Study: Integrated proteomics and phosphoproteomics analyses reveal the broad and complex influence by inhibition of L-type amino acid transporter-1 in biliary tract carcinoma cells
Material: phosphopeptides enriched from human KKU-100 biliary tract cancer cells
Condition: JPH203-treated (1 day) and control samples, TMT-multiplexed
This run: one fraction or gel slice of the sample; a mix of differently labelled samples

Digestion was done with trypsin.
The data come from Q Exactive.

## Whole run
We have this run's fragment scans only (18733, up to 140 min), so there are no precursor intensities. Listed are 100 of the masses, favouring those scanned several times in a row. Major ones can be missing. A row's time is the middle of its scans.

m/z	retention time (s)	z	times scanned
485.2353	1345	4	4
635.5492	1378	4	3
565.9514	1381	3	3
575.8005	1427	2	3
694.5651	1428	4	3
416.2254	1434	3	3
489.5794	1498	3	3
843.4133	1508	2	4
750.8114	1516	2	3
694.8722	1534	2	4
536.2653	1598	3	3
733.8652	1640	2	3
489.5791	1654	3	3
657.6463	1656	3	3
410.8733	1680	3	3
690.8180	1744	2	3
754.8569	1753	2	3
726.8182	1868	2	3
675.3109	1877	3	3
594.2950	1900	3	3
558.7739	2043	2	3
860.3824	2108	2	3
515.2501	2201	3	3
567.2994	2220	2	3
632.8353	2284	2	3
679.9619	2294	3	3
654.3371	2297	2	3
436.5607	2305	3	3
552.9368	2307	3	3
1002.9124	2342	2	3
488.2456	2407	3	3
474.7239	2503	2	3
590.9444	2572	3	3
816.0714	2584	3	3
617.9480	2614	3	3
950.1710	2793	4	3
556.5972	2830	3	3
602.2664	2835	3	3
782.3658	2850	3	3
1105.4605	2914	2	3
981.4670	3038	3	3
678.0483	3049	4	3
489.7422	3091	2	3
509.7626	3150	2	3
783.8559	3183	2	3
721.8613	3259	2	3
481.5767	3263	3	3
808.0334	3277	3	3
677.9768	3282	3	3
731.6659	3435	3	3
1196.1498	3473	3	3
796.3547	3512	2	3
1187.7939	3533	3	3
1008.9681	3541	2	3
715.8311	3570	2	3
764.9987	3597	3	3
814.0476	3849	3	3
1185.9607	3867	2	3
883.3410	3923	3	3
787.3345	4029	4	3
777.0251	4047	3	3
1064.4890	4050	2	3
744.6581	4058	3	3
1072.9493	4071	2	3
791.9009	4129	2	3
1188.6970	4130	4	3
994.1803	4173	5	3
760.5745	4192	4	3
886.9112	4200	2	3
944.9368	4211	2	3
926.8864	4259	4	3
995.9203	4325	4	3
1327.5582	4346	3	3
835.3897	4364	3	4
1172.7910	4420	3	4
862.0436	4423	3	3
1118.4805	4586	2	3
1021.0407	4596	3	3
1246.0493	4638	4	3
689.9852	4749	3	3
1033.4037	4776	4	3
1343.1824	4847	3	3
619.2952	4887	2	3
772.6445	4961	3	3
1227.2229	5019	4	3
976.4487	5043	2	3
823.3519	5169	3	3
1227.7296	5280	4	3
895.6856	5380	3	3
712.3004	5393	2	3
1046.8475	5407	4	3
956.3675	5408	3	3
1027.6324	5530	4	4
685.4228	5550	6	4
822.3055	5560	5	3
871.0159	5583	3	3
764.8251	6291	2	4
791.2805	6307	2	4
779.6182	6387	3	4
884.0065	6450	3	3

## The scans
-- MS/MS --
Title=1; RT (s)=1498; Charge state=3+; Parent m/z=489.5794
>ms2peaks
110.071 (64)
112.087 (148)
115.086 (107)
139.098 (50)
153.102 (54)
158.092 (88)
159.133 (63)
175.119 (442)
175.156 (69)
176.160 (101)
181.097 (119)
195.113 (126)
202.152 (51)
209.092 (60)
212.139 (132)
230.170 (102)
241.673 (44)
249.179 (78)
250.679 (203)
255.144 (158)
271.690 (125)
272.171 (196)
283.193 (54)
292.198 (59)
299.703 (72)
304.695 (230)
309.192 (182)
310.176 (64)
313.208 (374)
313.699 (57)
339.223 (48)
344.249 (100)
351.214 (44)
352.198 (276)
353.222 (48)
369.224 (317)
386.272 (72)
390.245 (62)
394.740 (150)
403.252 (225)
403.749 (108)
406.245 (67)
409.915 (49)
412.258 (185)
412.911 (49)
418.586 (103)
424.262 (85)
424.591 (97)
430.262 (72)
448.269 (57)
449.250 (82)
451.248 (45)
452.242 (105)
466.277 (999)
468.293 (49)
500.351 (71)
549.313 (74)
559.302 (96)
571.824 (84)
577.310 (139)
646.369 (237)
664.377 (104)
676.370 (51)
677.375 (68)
Top hit: [TMT6plex]-RRT[Phospho]PT[Phospho]PPPR (confidence 99%)
Source protein: Serine/arginine repetitive matrix protein 1 (SRRM1, Q8IYB3)
Interpreted peaks:
112.087 → immonium R-NH3
158.092 → y1-NH3
175.119 → y1
195.113 → int. PP
230.170 → tag ion
255.144 → y2-NH3
271.690 → b2²⁺
272.171 → y2
313.208 → b3-H3PO4²⁺
351.214 → y3-H2O
352.198 → y3-NH3
369.224 → y3
386.272 → b1
448.269 → y4-H2O
449.250 → y4-NH3
452.242 → b5-H3PO4²⁺
466.277 → y4
549.313 → y5-H3PO4
646.369 → y6-H3PO4

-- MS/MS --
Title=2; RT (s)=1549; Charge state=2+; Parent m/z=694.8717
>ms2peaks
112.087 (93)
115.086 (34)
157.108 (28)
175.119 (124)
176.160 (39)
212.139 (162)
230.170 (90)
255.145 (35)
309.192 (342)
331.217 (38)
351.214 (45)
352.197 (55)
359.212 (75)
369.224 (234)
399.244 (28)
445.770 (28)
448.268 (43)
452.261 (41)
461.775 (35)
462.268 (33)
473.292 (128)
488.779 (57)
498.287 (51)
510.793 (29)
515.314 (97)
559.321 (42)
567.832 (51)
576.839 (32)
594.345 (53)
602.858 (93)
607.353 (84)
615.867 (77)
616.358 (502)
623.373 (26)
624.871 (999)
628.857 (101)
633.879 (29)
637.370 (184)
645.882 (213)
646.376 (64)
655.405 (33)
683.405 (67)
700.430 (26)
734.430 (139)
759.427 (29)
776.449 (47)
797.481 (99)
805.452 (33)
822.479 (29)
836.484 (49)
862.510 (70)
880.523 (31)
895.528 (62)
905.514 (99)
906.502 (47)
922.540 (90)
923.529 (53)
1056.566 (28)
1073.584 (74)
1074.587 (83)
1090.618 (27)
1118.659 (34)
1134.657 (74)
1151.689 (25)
Top hit: [TMT6plex]-ERPART[Phospho]PPR (confidence 99%)
Source protein: Zinc finger CCCH domain-containing protein 18 (ZC3H18, Q86VM9)
Interpreted peaks:
112.087 → immonium R-NH3
157.108 → y1-H2O
175.119 → y1
230.170 → tag ion
255.145 → y2-NH3
331.217 → a1
351.214 → y3-H2O
352.197 → y3-NH3
359.212 → b1
369.224 → y3
452.261 → y4-H3PO4
461.775 → b6-H3PO4²⁺
498.287 → b2-NH3
515.314 → b2
645.882 → p-H3PO4²⁺
655.405 → a4
683.405 → b4
776.449 → y7-H3PO4
822.479 → b5-NH3
922.540 → b6-H3PO4

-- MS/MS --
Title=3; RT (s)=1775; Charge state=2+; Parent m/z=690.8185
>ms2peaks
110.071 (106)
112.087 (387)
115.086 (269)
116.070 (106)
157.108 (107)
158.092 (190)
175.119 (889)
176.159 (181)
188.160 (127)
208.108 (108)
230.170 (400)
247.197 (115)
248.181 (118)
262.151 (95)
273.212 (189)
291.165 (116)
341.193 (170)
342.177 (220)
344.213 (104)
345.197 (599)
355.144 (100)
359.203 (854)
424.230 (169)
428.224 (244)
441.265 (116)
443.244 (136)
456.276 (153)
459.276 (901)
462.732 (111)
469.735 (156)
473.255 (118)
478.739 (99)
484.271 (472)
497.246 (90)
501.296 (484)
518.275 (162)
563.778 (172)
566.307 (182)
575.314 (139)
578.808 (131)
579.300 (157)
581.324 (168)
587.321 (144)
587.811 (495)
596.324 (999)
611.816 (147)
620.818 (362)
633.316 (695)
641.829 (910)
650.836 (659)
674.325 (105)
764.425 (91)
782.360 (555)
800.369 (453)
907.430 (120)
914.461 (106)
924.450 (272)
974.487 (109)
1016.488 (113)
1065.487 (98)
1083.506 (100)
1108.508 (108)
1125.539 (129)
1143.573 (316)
Top hit: [TMT6plex]-DRPPC[Carbamidomethyl]S[Phospho]PSR (confidence 99%)
Source protein: Polypyrimidine tract-binding protein 3 (PTBP3, O95758)
Interpreted peaks:
112.087 → immonium R-NH3
157.108 → y1-H2O
158.092 → y1-NH3
175.119 → y1
230.170 → tag ion
262.151 → y2
341.193 → y3-H2O
342.177 → y3-NH3
345.197 → b1
355.144 → int. PPC[Carbamidomethyl]
359.203 → y3
428.224 → b5²⁺
462.732 → b6-H3PO4²⁺
469.735 → y8-H3PO4²⁺
484.271 → b2-NH3
501.296 → b2
581.324 → b3-NH3
641.829 → p-H3PO4²⁺
782.360 → y7-H3PO4
924.450 → b6-H3PO4

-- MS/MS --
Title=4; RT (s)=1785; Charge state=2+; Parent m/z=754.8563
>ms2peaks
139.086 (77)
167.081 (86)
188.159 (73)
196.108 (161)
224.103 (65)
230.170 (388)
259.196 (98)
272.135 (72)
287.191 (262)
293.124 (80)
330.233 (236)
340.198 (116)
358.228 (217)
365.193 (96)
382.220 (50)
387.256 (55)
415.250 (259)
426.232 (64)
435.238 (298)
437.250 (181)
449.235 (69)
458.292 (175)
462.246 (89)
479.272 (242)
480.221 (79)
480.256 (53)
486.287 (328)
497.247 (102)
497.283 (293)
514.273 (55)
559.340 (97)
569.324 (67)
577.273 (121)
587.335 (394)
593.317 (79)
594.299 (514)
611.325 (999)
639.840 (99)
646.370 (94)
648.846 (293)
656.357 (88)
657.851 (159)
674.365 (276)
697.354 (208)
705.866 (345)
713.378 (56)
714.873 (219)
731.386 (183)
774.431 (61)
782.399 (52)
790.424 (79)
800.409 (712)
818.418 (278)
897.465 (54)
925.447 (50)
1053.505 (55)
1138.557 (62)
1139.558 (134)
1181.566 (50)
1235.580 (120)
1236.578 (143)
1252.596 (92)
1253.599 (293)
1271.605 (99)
Top hit: [TMT6plex]-GAGATSGS[Phospho]PPAGRN (confidence 99%)
Source protein: Methylated-DNA--protein-cysteine methyltransferase (MGMT, P16455)
Interpreted peaks:
230.170 → tag ion
259.196 → a1
272.135 → y2-NH3
287.191 → b1
330.233 → a2
358.228 → b2
382.220 → int. PAGR
387.256 → a3
415.250 → b3
458.292 → a4
479.272 → int. PPAGR
486.287 → b4
497.247 → y5-NH3
514.273 → y5
559.340 → a5
569.324 → b5-H2O
587.335 → b5
594.299 → y6-NH3
611.325 → y6
639.840 → b13-H3PO4²⁺
646.370 → a6
656.357 → b6-H2O
674.365 → b6
705.866 → p-H3PO4²⁺
713.378 → b7-H2O
731.386 → b7
800.409 → b8-H3PO4
897.465 → b9-H3PO4
925.447 → y10-H3PO4
1053.505 → y12-H3PO4

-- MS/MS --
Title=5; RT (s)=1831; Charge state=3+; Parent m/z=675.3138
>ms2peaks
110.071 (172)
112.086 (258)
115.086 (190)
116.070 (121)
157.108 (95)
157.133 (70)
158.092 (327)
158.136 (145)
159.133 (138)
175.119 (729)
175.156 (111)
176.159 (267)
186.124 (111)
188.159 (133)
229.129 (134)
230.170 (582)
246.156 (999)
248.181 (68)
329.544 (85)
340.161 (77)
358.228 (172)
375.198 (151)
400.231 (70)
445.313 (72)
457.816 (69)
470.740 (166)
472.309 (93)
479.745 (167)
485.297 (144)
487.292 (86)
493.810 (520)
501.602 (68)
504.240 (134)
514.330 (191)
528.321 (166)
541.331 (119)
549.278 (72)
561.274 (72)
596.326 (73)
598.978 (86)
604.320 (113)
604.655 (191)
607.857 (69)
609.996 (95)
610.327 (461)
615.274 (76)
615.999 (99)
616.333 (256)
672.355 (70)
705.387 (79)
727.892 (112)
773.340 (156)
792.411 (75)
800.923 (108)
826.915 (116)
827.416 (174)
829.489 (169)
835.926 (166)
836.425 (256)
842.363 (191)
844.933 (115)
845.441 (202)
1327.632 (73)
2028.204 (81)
Top hit: [TMT6plex]-QRK[TMT6plex]DS[Phospho]AS[Phospho]EEEAR (confidence 99%)
Source protein: Cell growth-regulating nucleolar protein (LYAR, Q9NX58)
Interpreted peaks:
112.086 → immonium R-NH3
157.108 → y1-H2O
158.092 → y1-NH3
175.119 → y1
229.129 → y2-NH3
230.170 → tag ion
246.156 → y2
358.228 → b1
375.198 → y3
485.297 → b4-NH3²⁺
493.810 → b4²⁺
504.240 → y4
514.330 → b2
528.321 → b5-H3PO4²⁺
604.320 → b6-NH3²⁺
615.274 → y5-H2O
773.340 → y7-H3PO4

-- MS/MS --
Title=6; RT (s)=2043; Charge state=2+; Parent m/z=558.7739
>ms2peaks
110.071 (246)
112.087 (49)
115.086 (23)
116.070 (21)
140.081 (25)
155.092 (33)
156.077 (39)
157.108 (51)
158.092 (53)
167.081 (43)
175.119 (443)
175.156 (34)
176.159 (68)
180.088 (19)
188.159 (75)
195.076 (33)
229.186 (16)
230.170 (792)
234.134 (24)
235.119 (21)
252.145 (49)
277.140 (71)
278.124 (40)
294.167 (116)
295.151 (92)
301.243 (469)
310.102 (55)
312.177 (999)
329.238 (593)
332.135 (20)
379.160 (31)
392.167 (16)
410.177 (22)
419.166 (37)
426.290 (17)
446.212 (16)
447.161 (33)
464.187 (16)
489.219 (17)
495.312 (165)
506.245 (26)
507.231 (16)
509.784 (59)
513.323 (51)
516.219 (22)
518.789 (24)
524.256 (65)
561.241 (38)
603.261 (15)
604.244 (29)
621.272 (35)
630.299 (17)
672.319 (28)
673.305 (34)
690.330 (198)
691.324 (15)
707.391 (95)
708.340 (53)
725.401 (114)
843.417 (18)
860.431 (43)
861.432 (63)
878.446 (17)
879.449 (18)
Top hit: [TMT6plex]-VPS[Phospho]PDHR (confidence 99%)
Source protein: Pre-mRNA-splicing factor 38A (PRPF38A, Q8NAV1)
Interpreted peaks:
110.071 → immonium H
112.087 → immonium R-NH3
157.108 → y1-H2O
158.092 → y1-NH3
175.119 → y1
230.170 → tag ion
294.167 → y2-H2O
295.151 → y2-NH3
301.243 → a1
312.177 → y2
329.238 → b1
410.177 → y3-NH3
426.290 → b2
495.312 → b3-H3PO4
506.245 → y4-H2O
507.231 → y4-NH3
509.784 → p-H3PO4²⁺
524.256 → y4
707.391 → b5-H3PO4

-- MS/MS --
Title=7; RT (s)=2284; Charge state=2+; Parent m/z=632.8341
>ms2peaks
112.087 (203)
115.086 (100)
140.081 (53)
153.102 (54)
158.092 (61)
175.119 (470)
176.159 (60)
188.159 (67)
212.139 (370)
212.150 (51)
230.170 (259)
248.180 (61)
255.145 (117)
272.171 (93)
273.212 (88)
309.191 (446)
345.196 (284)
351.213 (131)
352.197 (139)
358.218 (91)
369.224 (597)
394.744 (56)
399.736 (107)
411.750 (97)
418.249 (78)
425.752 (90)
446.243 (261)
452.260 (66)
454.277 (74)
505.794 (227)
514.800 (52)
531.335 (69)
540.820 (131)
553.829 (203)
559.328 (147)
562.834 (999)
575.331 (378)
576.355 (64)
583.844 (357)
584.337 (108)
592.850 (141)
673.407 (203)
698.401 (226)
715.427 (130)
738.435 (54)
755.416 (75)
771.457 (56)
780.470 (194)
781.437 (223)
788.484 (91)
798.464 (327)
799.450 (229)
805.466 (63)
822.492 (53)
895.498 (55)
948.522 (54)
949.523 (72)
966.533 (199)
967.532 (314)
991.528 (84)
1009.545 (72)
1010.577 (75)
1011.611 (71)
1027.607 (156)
Top hit: [TMT6plex]-DTLRT[Phospho]PPR (confidence 99%)
Source protein: Serine/arginine repetitive matrix protein 2 (SRRM2, Q9UQ35)
Interpreted peaks:
112.087 → immonium R-NH3
158.092 → y1-NH3
175.119 → y1
230.170 → tag ion
255.145 → y2-NH3
272.171 → y2
345.196 → b1
351.213 → y3-H2O
352.197 → y3-NH3
358.218 → b4²⁺
369.224 → y3
399.736 → b5-H3PO4²⁺
411.750 → y7-H3PO4²⁺
418.249 → a2
446.243 → b2
452.260 → y4-H3PO4
531.335 → a3
559.328 → b3
583.844 → p-H3PO4²⁺
698.401 → b4-NH3
715.427 → b4
798.464 → b5-H3PO4
822.492 → y7-H3PO4

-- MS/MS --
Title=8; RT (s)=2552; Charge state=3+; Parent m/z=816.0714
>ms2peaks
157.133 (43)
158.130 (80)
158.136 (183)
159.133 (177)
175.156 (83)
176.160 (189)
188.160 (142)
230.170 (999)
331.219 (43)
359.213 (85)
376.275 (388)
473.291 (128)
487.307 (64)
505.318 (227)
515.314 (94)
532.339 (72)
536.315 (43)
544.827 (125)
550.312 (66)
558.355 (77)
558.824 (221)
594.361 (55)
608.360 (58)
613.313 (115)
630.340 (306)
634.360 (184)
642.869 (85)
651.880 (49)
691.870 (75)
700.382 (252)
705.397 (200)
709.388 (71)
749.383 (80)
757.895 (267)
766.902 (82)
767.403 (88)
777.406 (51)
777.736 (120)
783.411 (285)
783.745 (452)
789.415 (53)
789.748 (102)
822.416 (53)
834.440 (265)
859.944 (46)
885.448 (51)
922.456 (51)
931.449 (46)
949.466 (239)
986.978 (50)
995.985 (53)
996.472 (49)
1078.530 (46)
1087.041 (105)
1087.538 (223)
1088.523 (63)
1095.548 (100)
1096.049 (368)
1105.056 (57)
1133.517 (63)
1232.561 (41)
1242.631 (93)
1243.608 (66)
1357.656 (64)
Top hit: [TMT6plex]-ERDK[TMT6plex]EVS[Phospho]DDEAEEK[TMT6plex] (confidence 99%)
Source protein: Heat shock protein HSP 90-alpha (HSP90AA1, P07900)
Interpreted peaks:
230.170 → tag ion
331.219 → a1
359.213 → b1
376.275 → y1
473.291 → int. DK[TMT6plex]
487.307 → y2-H2O
505.318 → y2
515.314 → b2
550.312 → b5-NH3²⁺
558.824 → b5²⁺
608.360 → b6²⁺
613.313 → b3-NH3
630.340 → b3
634.360 → y3
642.869 → b7-H3PO4²⁺
700.382 → b8-H3PO4²⁺
705.397 → y4
757.895 → b9-H3PO4²⁺
783.411 → p-H3PO4³⁺
783.745 → p-H3PO4³⁺ isotope
822.416 → b10-H3PO4²⁺
834.440 → y5
859.944 → y11-H3PO4²⁺
922.456 → b12-H3PO4²⁺
931.449 → y6-H2O
949.466 → y6
986.978 → b13-H3PO4²⁺
1133.517 → y8-H3PO4

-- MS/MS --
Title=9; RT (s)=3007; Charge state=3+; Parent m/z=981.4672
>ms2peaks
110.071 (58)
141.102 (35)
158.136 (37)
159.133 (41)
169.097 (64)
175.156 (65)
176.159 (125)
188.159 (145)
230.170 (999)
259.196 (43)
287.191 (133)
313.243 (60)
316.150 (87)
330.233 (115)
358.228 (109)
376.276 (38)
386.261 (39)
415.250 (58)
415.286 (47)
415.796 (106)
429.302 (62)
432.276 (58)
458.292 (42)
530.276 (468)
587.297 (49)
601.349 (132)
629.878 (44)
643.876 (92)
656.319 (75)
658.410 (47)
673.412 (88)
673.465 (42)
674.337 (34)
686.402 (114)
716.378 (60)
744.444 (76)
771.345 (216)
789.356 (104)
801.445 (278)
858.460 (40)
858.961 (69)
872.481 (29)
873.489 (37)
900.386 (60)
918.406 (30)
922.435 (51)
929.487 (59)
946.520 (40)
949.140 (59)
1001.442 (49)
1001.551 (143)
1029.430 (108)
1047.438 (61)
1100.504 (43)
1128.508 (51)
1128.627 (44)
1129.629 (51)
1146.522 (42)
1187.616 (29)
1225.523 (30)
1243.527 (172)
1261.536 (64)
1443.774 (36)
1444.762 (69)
Top hit: [TMT6plex]-GAGDGS[Phospho]DEEVDGK[TMT6plex]ADGAEAK[TMT6plex]PAE (confidence 99%)
Source protein: Myosin-9 (MYH9, P35579)
Interpreted peaks:
141.102 → int. PA-CO
169.097 → int. PA
230.170 → tag ion
259.196 → a1
287.191 → b1
316.150 → y3
330.233 → a2
358.228 → b2
415.250 → b3
415.286 → int. GK[TMT6plex]
429.302 → int. K[TMT6plex]A
530.276 → b4
587.297 → b5
601.349 → int. DGK[TMT6plex]A
656.319 → b6-H3PO4
673.412 → y4
744.444 → y5
771.345 → b7-H3PO4
801.445 → y12²⁺
858.961 → y13²⁺
873.489 → y6
900.386 → b8-H3PO4
922.435 → b15-H3PO4²⁺
1001.551 → y8
1029.430 → b9-H3PO4
1128.508 → b10-H3PO4
1187.616 → y10
1243.527 → b11-H3PO4

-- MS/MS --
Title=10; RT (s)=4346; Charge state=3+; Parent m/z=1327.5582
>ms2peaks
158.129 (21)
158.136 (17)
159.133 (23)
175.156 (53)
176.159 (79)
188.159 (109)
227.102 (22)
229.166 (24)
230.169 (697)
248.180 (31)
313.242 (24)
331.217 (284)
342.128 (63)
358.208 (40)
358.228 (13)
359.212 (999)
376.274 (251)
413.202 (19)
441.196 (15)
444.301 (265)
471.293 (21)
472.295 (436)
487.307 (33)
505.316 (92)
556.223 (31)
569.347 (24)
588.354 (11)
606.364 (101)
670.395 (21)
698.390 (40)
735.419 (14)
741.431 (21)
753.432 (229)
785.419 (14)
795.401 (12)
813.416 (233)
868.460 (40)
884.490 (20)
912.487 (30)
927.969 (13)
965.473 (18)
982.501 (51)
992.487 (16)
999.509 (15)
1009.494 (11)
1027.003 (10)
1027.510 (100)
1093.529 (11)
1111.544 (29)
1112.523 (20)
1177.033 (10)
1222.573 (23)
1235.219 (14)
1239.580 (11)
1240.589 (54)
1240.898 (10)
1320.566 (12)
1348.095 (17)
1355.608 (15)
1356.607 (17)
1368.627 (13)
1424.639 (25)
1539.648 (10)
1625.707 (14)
Top hit: [TMT6plex]-EIPEDVDM[Oxidation]EEEK[TMT6plex]ES[Phospho]EDS[Phospho]DEENDFTEK[TMT6plex] (confidence 99%)
Source protein: WD repeat-containing protein 75 (WDR75, Q8IWA0)
Interpreted peaks:
227.102 → int. PE
230.169 → tag ion
331.217 → a1
342.128 → int. PED
359.212 → b1
376.274 → y1
441.196 → int. PEDV
444.301 → a2
472.295 → b2
487.307 → y2-H2O
505.316 → y2
556.223 → int. PEDVD
569.347 → b3
588.354 → y3-H2O
606.364 → y3
670.395 → a4
698.390 → b4
735.419 → y4-H2O
753.432 → y4
785.419 → a5
795.401 → b5-H2O
813.416 → b5
868.460 → y5
884.490 → a6
912.487 → b6
965.473 → y6-NH3
982.501 → y6
1009.494 → b7-H2O
1027.510 → b7
1093.529 → y7-H2O
1111.544 → y7
1222.573 → y8-H2O
1240.589 → y8
1355.608 → y9
1356.607 → y9 isotope
1368.627 → b10-CH4SO
1424.639 → y10-H3PO4
1539.648 → y11-H3PO4

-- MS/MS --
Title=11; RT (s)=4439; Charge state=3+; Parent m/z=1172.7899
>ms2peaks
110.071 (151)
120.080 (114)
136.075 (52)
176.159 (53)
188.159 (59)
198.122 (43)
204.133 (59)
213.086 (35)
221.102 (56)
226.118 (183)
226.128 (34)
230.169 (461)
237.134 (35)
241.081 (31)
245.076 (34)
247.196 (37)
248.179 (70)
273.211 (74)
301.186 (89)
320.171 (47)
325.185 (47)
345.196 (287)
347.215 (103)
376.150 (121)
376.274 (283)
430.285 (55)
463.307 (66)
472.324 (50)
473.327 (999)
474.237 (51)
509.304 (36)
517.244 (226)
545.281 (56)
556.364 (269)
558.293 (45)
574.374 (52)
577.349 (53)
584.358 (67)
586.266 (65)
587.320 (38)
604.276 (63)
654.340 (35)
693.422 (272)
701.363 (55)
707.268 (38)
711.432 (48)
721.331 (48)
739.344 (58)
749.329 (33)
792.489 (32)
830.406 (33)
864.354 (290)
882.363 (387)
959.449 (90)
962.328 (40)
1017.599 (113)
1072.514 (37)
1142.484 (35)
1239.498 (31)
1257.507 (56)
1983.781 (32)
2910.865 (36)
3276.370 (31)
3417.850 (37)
Top hit: [TMT6plex]-DGDSYDPYDFS[Phospho]DT[Phospho]EEEM[Oxidation]PQVHT[Phospho]PK[TMT6plex] (confidence 90%)
Source protein: DNA replication licensing factor MCM3 (MCM3, P25205)
Interpreted peaks:
110.071 → immonium H
120.080 → immonium F
136.075 → immonium Y
198.122 → int. PQ-CO
213.086 → int. DP
226.118 → int. PQ
230.169 → tag ion
237.134 → int. VH
325.185 → int. PQV
345.196 → b1
347.215 → y4-H3PO4²⁺
376.150 → int. YDP
376.274 → y1
473.327 → y2
509.304 → y7-H3PO4²⁺
517.244 → b3
556.364 → y3-H3PO4
558.293 → y7²⁺
586.266 → b4-H2O
604.276 → b4
654.340 → y3
693.422 → y4-H3PO4
749.329 → b5-H2O
792.489 → y5-H3PO4
864.354 → b6-H2O
882.363 → b6
1017.599 → y7-H3PO4
1142.484 → b8
1239.498 → b9-H2O
1257.507 → b9

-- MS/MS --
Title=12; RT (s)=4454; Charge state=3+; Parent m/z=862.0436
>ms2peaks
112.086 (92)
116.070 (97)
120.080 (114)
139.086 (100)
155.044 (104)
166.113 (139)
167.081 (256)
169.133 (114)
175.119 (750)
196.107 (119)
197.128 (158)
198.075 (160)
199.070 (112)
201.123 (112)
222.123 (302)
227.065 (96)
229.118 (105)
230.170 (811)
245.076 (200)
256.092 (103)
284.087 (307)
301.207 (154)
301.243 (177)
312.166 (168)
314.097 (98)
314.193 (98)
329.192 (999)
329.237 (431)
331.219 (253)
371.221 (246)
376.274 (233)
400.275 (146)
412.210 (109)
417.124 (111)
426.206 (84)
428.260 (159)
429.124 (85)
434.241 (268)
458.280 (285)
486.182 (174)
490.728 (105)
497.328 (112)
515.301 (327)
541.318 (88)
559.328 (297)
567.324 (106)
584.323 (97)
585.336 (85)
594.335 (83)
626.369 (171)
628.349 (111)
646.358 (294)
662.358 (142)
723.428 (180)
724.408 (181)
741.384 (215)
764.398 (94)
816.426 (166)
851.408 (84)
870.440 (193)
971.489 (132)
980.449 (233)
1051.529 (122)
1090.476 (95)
Top hit: [TMT6plex]-AVDS[Phospho]S[Phospho]S[Phospho]EEIEVEVPVVDRR (confidence 85%)
Source protein: Soluble lamin-associated protein of 75 kDa (FAM169A, Q9Y6X4)
Interpreted peaks:
112.086 → immonium R-NH3
166.113 → y2²⁺
175.119 → y1
230.170 → tag ion
301.207 → b1
314.193 → y2-NH3
331.219 → y2
371.221 → y6²⁺
400.275 → b2
515.301 → b3
567.324 → int. PVVDR
584.323 → b4-H3PO4
626.369 → y5-H2O
723.428 → y6-H2O
724.408 → y6-NH3

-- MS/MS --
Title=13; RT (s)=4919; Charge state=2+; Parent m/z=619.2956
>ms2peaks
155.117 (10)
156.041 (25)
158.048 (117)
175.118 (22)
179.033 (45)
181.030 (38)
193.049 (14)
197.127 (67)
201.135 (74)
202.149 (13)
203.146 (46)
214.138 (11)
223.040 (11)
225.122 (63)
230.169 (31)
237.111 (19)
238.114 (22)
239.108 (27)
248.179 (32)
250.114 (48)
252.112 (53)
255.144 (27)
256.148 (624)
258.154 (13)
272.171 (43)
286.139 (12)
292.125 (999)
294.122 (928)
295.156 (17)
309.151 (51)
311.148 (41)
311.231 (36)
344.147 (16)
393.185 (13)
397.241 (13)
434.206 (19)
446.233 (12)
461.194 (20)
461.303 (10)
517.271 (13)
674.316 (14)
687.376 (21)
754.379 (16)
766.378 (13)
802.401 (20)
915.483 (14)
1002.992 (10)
Top hit: [Acetyl]-S[Phospho]LLDGLASSPR (confidence 90%)
Source protein: Transforming growth factor beta regulator 1 (TBRG1, Q3YBR2)
Interpreted peaks:
175.118 → y1
225.122 → b2-H3PO4
255.144 → y2-NH3
272.171 → y2
446.233 → y4
517.271 → y5
687.376 → y7
802.401 → y8
915.483 → y9

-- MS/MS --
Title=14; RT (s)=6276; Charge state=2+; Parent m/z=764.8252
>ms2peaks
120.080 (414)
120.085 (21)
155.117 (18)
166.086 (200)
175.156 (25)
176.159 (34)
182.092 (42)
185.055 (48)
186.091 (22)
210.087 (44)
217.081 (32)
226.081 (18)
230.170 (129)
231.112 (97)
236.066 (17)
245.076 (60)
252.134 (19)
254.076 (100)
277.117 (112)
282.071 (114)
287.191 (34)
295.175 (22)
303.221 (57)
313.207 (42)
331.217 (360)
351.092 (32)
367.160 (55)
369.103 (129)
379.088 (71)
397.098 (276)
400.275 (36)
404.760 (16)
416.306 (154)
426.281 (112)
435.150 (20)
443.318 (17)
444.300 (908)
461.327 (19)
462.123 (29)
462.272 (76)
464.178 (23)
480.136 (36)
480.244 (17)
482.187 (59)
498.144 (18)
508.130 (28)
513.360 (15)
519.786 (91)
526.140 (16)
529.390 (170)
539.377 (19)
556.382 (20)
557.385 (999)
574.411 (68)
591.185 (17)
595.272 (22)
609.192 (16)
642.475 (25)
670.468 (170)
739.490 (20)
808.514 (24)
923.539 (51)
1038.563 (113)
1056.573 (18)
Top hit: [TMT6plex]-TLLLS[Phospho]S[Phospho]DDEF (confidence 99%)
Source protein: Transmembrane protein 184B (TMEM184B, Q9Y519)
Interpreted peaks:
120.080 → immonium F
166.086 → y1
217.081 → int. DE-CO
230.170 → tag ion
245.076 → int. DE
277.117 → y2-H2O
303.221 → a1
331.217 → b1
416.306 → a2
444.300 → b2
529.390 → a3
539.377 → b3-H2O
557.385 → b3
642.475 → a4
670.468 → b4
739.490 → b5-H3PO4

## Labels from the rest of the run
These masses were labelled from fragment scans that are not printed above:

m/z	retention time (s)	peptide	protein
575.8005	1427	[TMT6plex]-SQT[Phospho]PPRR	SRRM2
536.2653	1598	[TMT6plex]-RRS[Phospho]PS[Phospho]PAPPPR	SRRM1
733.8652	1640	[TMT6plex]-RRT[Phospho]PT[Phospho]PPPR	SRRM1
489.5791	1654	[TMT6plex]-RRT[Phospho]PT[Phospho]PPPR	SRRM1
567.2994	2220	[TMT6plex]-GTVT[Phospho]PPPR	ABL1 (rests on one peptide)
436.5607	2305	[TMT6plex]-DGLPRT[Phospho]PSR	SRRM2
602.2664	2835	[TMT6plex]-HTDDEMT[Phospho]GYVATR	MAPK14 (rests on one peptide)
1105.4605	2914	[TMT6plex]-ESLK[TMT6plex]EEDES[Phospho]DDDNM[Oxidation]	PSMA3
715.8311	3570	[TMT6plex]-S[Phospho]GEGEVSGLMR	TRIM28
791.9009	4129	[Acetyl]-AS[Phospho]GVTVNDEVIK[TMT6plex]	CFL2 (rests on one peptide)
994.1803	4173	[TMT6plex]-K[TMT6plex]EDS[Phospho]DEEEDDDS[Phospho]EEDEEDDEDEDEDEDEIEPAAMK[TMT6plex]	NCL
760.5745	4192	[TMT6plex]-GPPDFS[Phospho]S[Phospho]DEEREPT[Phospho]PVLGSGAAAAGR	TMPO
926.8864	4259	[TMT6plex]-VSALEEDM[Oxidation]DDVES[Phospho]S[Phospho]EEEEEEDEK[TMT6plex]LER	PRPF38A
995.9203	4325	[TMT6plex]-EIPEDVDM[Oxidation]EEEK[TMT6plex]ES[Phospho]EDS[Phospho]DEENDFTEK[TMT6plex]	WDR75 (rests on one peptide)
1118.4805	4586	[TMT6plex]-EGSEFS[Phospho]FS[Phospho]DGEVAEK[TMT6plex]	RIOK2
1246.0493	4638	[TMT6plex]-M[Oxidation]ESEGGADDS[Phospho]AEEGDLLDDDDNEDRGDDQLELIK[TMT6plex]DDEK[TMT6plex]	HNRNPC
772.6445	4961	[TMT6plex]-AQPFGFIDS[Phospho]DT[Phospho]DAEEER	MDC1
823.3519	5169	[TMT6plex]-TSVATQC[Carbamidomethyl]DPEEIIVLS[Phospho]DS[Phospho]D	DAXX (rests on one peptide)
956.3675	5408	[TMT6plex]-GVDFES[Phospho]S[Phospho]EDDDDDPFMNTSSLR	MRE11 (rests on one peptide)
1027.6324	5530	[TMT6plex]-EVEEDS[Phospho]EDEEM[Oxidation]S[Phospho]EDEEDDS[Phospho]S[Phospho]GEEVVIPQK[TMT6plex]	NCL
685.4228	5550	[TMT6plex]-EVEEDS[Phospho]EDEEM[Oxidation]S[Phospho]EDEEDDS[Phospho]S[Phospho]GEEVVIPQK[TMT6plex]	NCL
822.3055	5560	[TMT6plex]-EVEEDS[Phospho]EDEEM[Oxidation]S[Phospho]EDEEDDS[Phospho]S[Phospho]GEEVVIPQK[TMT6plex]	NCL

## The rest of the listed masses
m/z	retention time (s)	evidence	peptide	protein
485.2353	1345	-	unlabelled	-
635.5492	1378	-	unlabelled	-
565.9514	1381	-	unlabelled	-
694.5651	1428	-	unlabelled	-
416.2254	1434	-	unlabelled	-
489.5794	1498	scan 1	[TMT6plex]-RRT[Phospho]PT[Phospho]PPPR	SRRM1
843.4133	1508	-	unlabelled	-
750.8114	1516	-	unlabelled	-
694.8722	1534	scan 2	[TMT6plex]-ERPART[Phospho]PPR	ZC3H18
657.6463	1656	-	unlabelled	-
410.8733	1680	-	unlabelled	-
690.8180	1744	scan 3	[TMT6plex]-DRPPC[Carbamidomethyl]S[Phospho]PSR	PTBP3
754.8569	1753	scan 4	[TMT6plex]-GAGATSGS[Phospho]PPAGRN	MGMT
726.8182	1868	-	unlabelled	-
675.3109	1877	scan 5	[TMT6plex]-QRK[TMT6plex]DS[Phospho]AS[Phospho]EEEAR	LYAR
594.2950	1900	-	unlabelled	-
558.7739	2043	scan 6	[TMT6plex]-VPS[Phospho]PDHR	PRPF38A
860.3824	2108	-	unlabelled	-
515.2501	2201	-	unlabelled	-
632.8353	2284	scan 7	[TMT6plex]-DTLRT[Phospho]PPR	SRRM2
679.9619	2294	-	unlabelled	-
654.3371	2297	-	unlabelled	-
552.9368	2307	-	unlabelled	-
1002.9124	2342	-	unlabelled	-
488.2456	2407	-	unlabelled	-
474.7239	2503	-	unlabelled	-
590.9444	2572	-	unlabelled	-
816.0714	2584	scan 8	[TMT6plex]-ERDK[TMT6plex]EVS[Phospho]DDEAEEK[TMT6plex]	HSP90AA1
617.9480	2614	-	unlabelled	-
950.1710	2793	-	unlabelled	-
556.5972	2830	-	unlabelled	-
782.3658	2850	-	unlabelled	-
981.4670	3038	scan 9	[TMT6plex]-GAGDGS[Phospho]DEEVDGK[TMT6plex]ADGAEAK[TMT6plex]PAE	MYH9
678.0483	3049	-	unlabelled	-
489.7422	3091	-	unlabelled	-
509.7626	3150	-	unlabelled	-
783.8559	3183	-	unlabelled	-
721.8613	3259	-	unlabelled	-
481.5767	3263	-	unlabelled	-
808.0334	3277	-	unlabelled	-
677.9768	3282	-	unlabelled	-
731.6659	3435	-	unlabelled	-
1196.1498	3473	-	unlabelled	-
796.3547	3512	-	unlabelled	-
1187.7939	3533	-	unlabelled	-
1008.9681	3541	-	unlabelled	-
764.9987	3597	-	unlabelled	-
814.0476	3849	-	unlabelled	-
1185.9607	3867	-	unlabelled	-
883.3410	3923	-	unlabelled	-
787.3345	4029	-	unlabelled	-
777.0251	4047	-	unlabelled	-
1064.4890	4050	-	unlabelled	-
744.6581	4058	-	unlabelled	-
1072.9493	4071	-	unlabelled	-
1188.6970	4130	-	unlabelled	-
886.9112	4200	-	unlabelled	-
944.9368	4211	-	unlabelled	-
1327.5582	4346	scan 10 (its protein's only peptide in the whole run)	[TMT6plex]-EIPEDVDM[Oxidation]EEEK[TMT6plex]ES[Phospho]EDS[Phospho]DEENDFTEK[TMT6plex]	WDR75 (rests on one peptide)
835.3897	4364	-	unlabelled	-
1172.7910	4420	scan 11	[TMT6plex]-DGDSYDPYDFS[Phospho]DT[Phospho]EEEM[Oxidation]PQVHT[Phospho]PK[TMT6plex]	MCM3
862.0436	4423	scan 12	[TMT6plex]-AVDS[Phospho]S[Phospho]S[Phospho]EEIEVEVPVVDRR	FAM169A
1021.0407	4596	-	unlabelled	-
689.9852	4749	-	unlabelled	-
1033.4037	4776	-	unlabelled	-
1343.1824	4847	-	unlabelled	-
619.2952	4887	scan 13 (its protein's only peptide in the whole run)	[Acetyl]-S[Phospho]LLDGLASSPR	TBRG1 (rests on one peptide)
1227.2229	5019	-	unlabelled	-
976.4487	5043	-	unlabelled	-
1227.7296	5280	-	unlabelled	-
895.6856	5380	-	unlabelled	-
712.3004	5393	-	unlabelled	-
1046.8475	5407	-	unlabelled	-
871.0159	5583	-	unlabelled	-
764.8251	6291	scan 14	[TMT6plex]-TLLLS[Phospho]S[Phospho]DDEF	TMEM184B
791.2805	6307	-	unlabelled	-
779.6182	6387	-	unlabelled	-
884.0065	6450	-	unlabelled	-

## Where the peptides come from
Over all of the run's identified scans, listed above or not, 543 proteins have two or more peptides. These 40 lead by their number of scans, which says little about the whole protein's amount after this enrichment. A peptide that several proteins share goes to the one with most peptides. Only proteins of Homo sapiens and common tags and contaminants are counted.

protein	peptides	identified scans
Serine/arginine repetitive matrix protein 2 (SRRM2, Q9UQ35)	76	246
Serine/arginine repetitive matrix protein 1 (SRRM1, Q8IYB3)	18	103
Heterogeneous nuclear ribonucleoprotein U (HNRNPU, Q00839)	4	94
RNA-binding motif protein, X chromosome (RBMX, P38159)	9	66
Nucleolin (NCL, P19338)	3	46
Keratin, type II cytoskeletal 8 (KRT8, P05787)	7	43
Bcl-2-associated transcription factor 1 (BCLAF1, Q9NYF8)	13	38
Zinc finger CCCH domain-containing protein 13 (ZC3H13, Q5T200)	18	33
DNA replication licensing factor MCM3 (MCM3, P25205)	5	31
Calnexin (CANX, P27824)	6	28
Heat shock protein HSP 90-alpha (HSP90AA1, P07900)	7	27
Nuclear ubiquitous casein and cyclin-dependent kinase substrate 1 (NUCKS1, Q9H1E3)	6	27
Eukaryotic translation initiation factor 4B (EIF4B, P23588)	7	26
Myosin-9 (MYH9, P35579)	4	26
LIM and calponin homology domains-containing protein 1 (LIMCH1, Q9UPQ0)	8	25
Lamina-associated polypeptide 2, isoforms beta/gamma (TMPO, P42167)	4	24
Protein IWS1 homolog (IWS1, Q96ST2)	9	23
Nucleophosmin (NPM1, P06748)	8	21
RNA-binding protein 15 (RBM15, Q96T37)	6	20
Soluble lamin-associated protein of 75 kDa (FAM169A, Q9Y6X4)	4	19
Myristoylated alanine-rich C-kinase substrate (MARCKS, P29966)	2	19
Splicing factor U2AF 65 kDa subunit (U2AF2, P26368)	2	19
Heat shock protein HSP 90-beta (HSP90AB1, P08238)	6	18
5'-3' exoribonuclease 2 (XRN2, Q9H0D6)	4	18
Microfibrillar-associated protein 1 (MFAP1, P55081)	3	18
Microtubule-associated protein 1B (MAP1B, P46821)	8	17
Protein PML (PML, P29590)	7	17
Zinc finger CCCH domain-containing protein 18 (ZC3H18, Q86VM9)	5	17
Proteasome subunit alpha type-3 (PSMA3, P25788)	3	17
Ubiquitin-like modifier-activating enzyme 1 (UBA1, P22314)	2	17
Transcription intermediary factor 1-beta (TRIM28, Q13263)	9	16
182 kDa tankyrase-1-binding protein (TNKS1BP1, Q9C0C2)	10	15
17S U2 SnRNP complex component HTATSF1 (HTATSF1, O43719)	7	15
DNA replication licensing factor MCM2 (MCM2, P49736)	6	15
Coiled-coil domain-containing protein 86 (CCDC86, Q9H6F5)	6	15
E3 SUMO-protein ligase RanBP2 (RANBP2, P49792)	6	15
Protein AHNAK2 (AHNAK2, Q8IVF2)	5	15
Serine/threonine-protein kinase RIO2 (RIOK2, Q9BVS4)	2	15
RNA-binding protein 12B (RBM12B, Q8IXT5)	7	14
Mediator of DNA damage checkpoint protein 1 (MDC1, Q14676)	6	14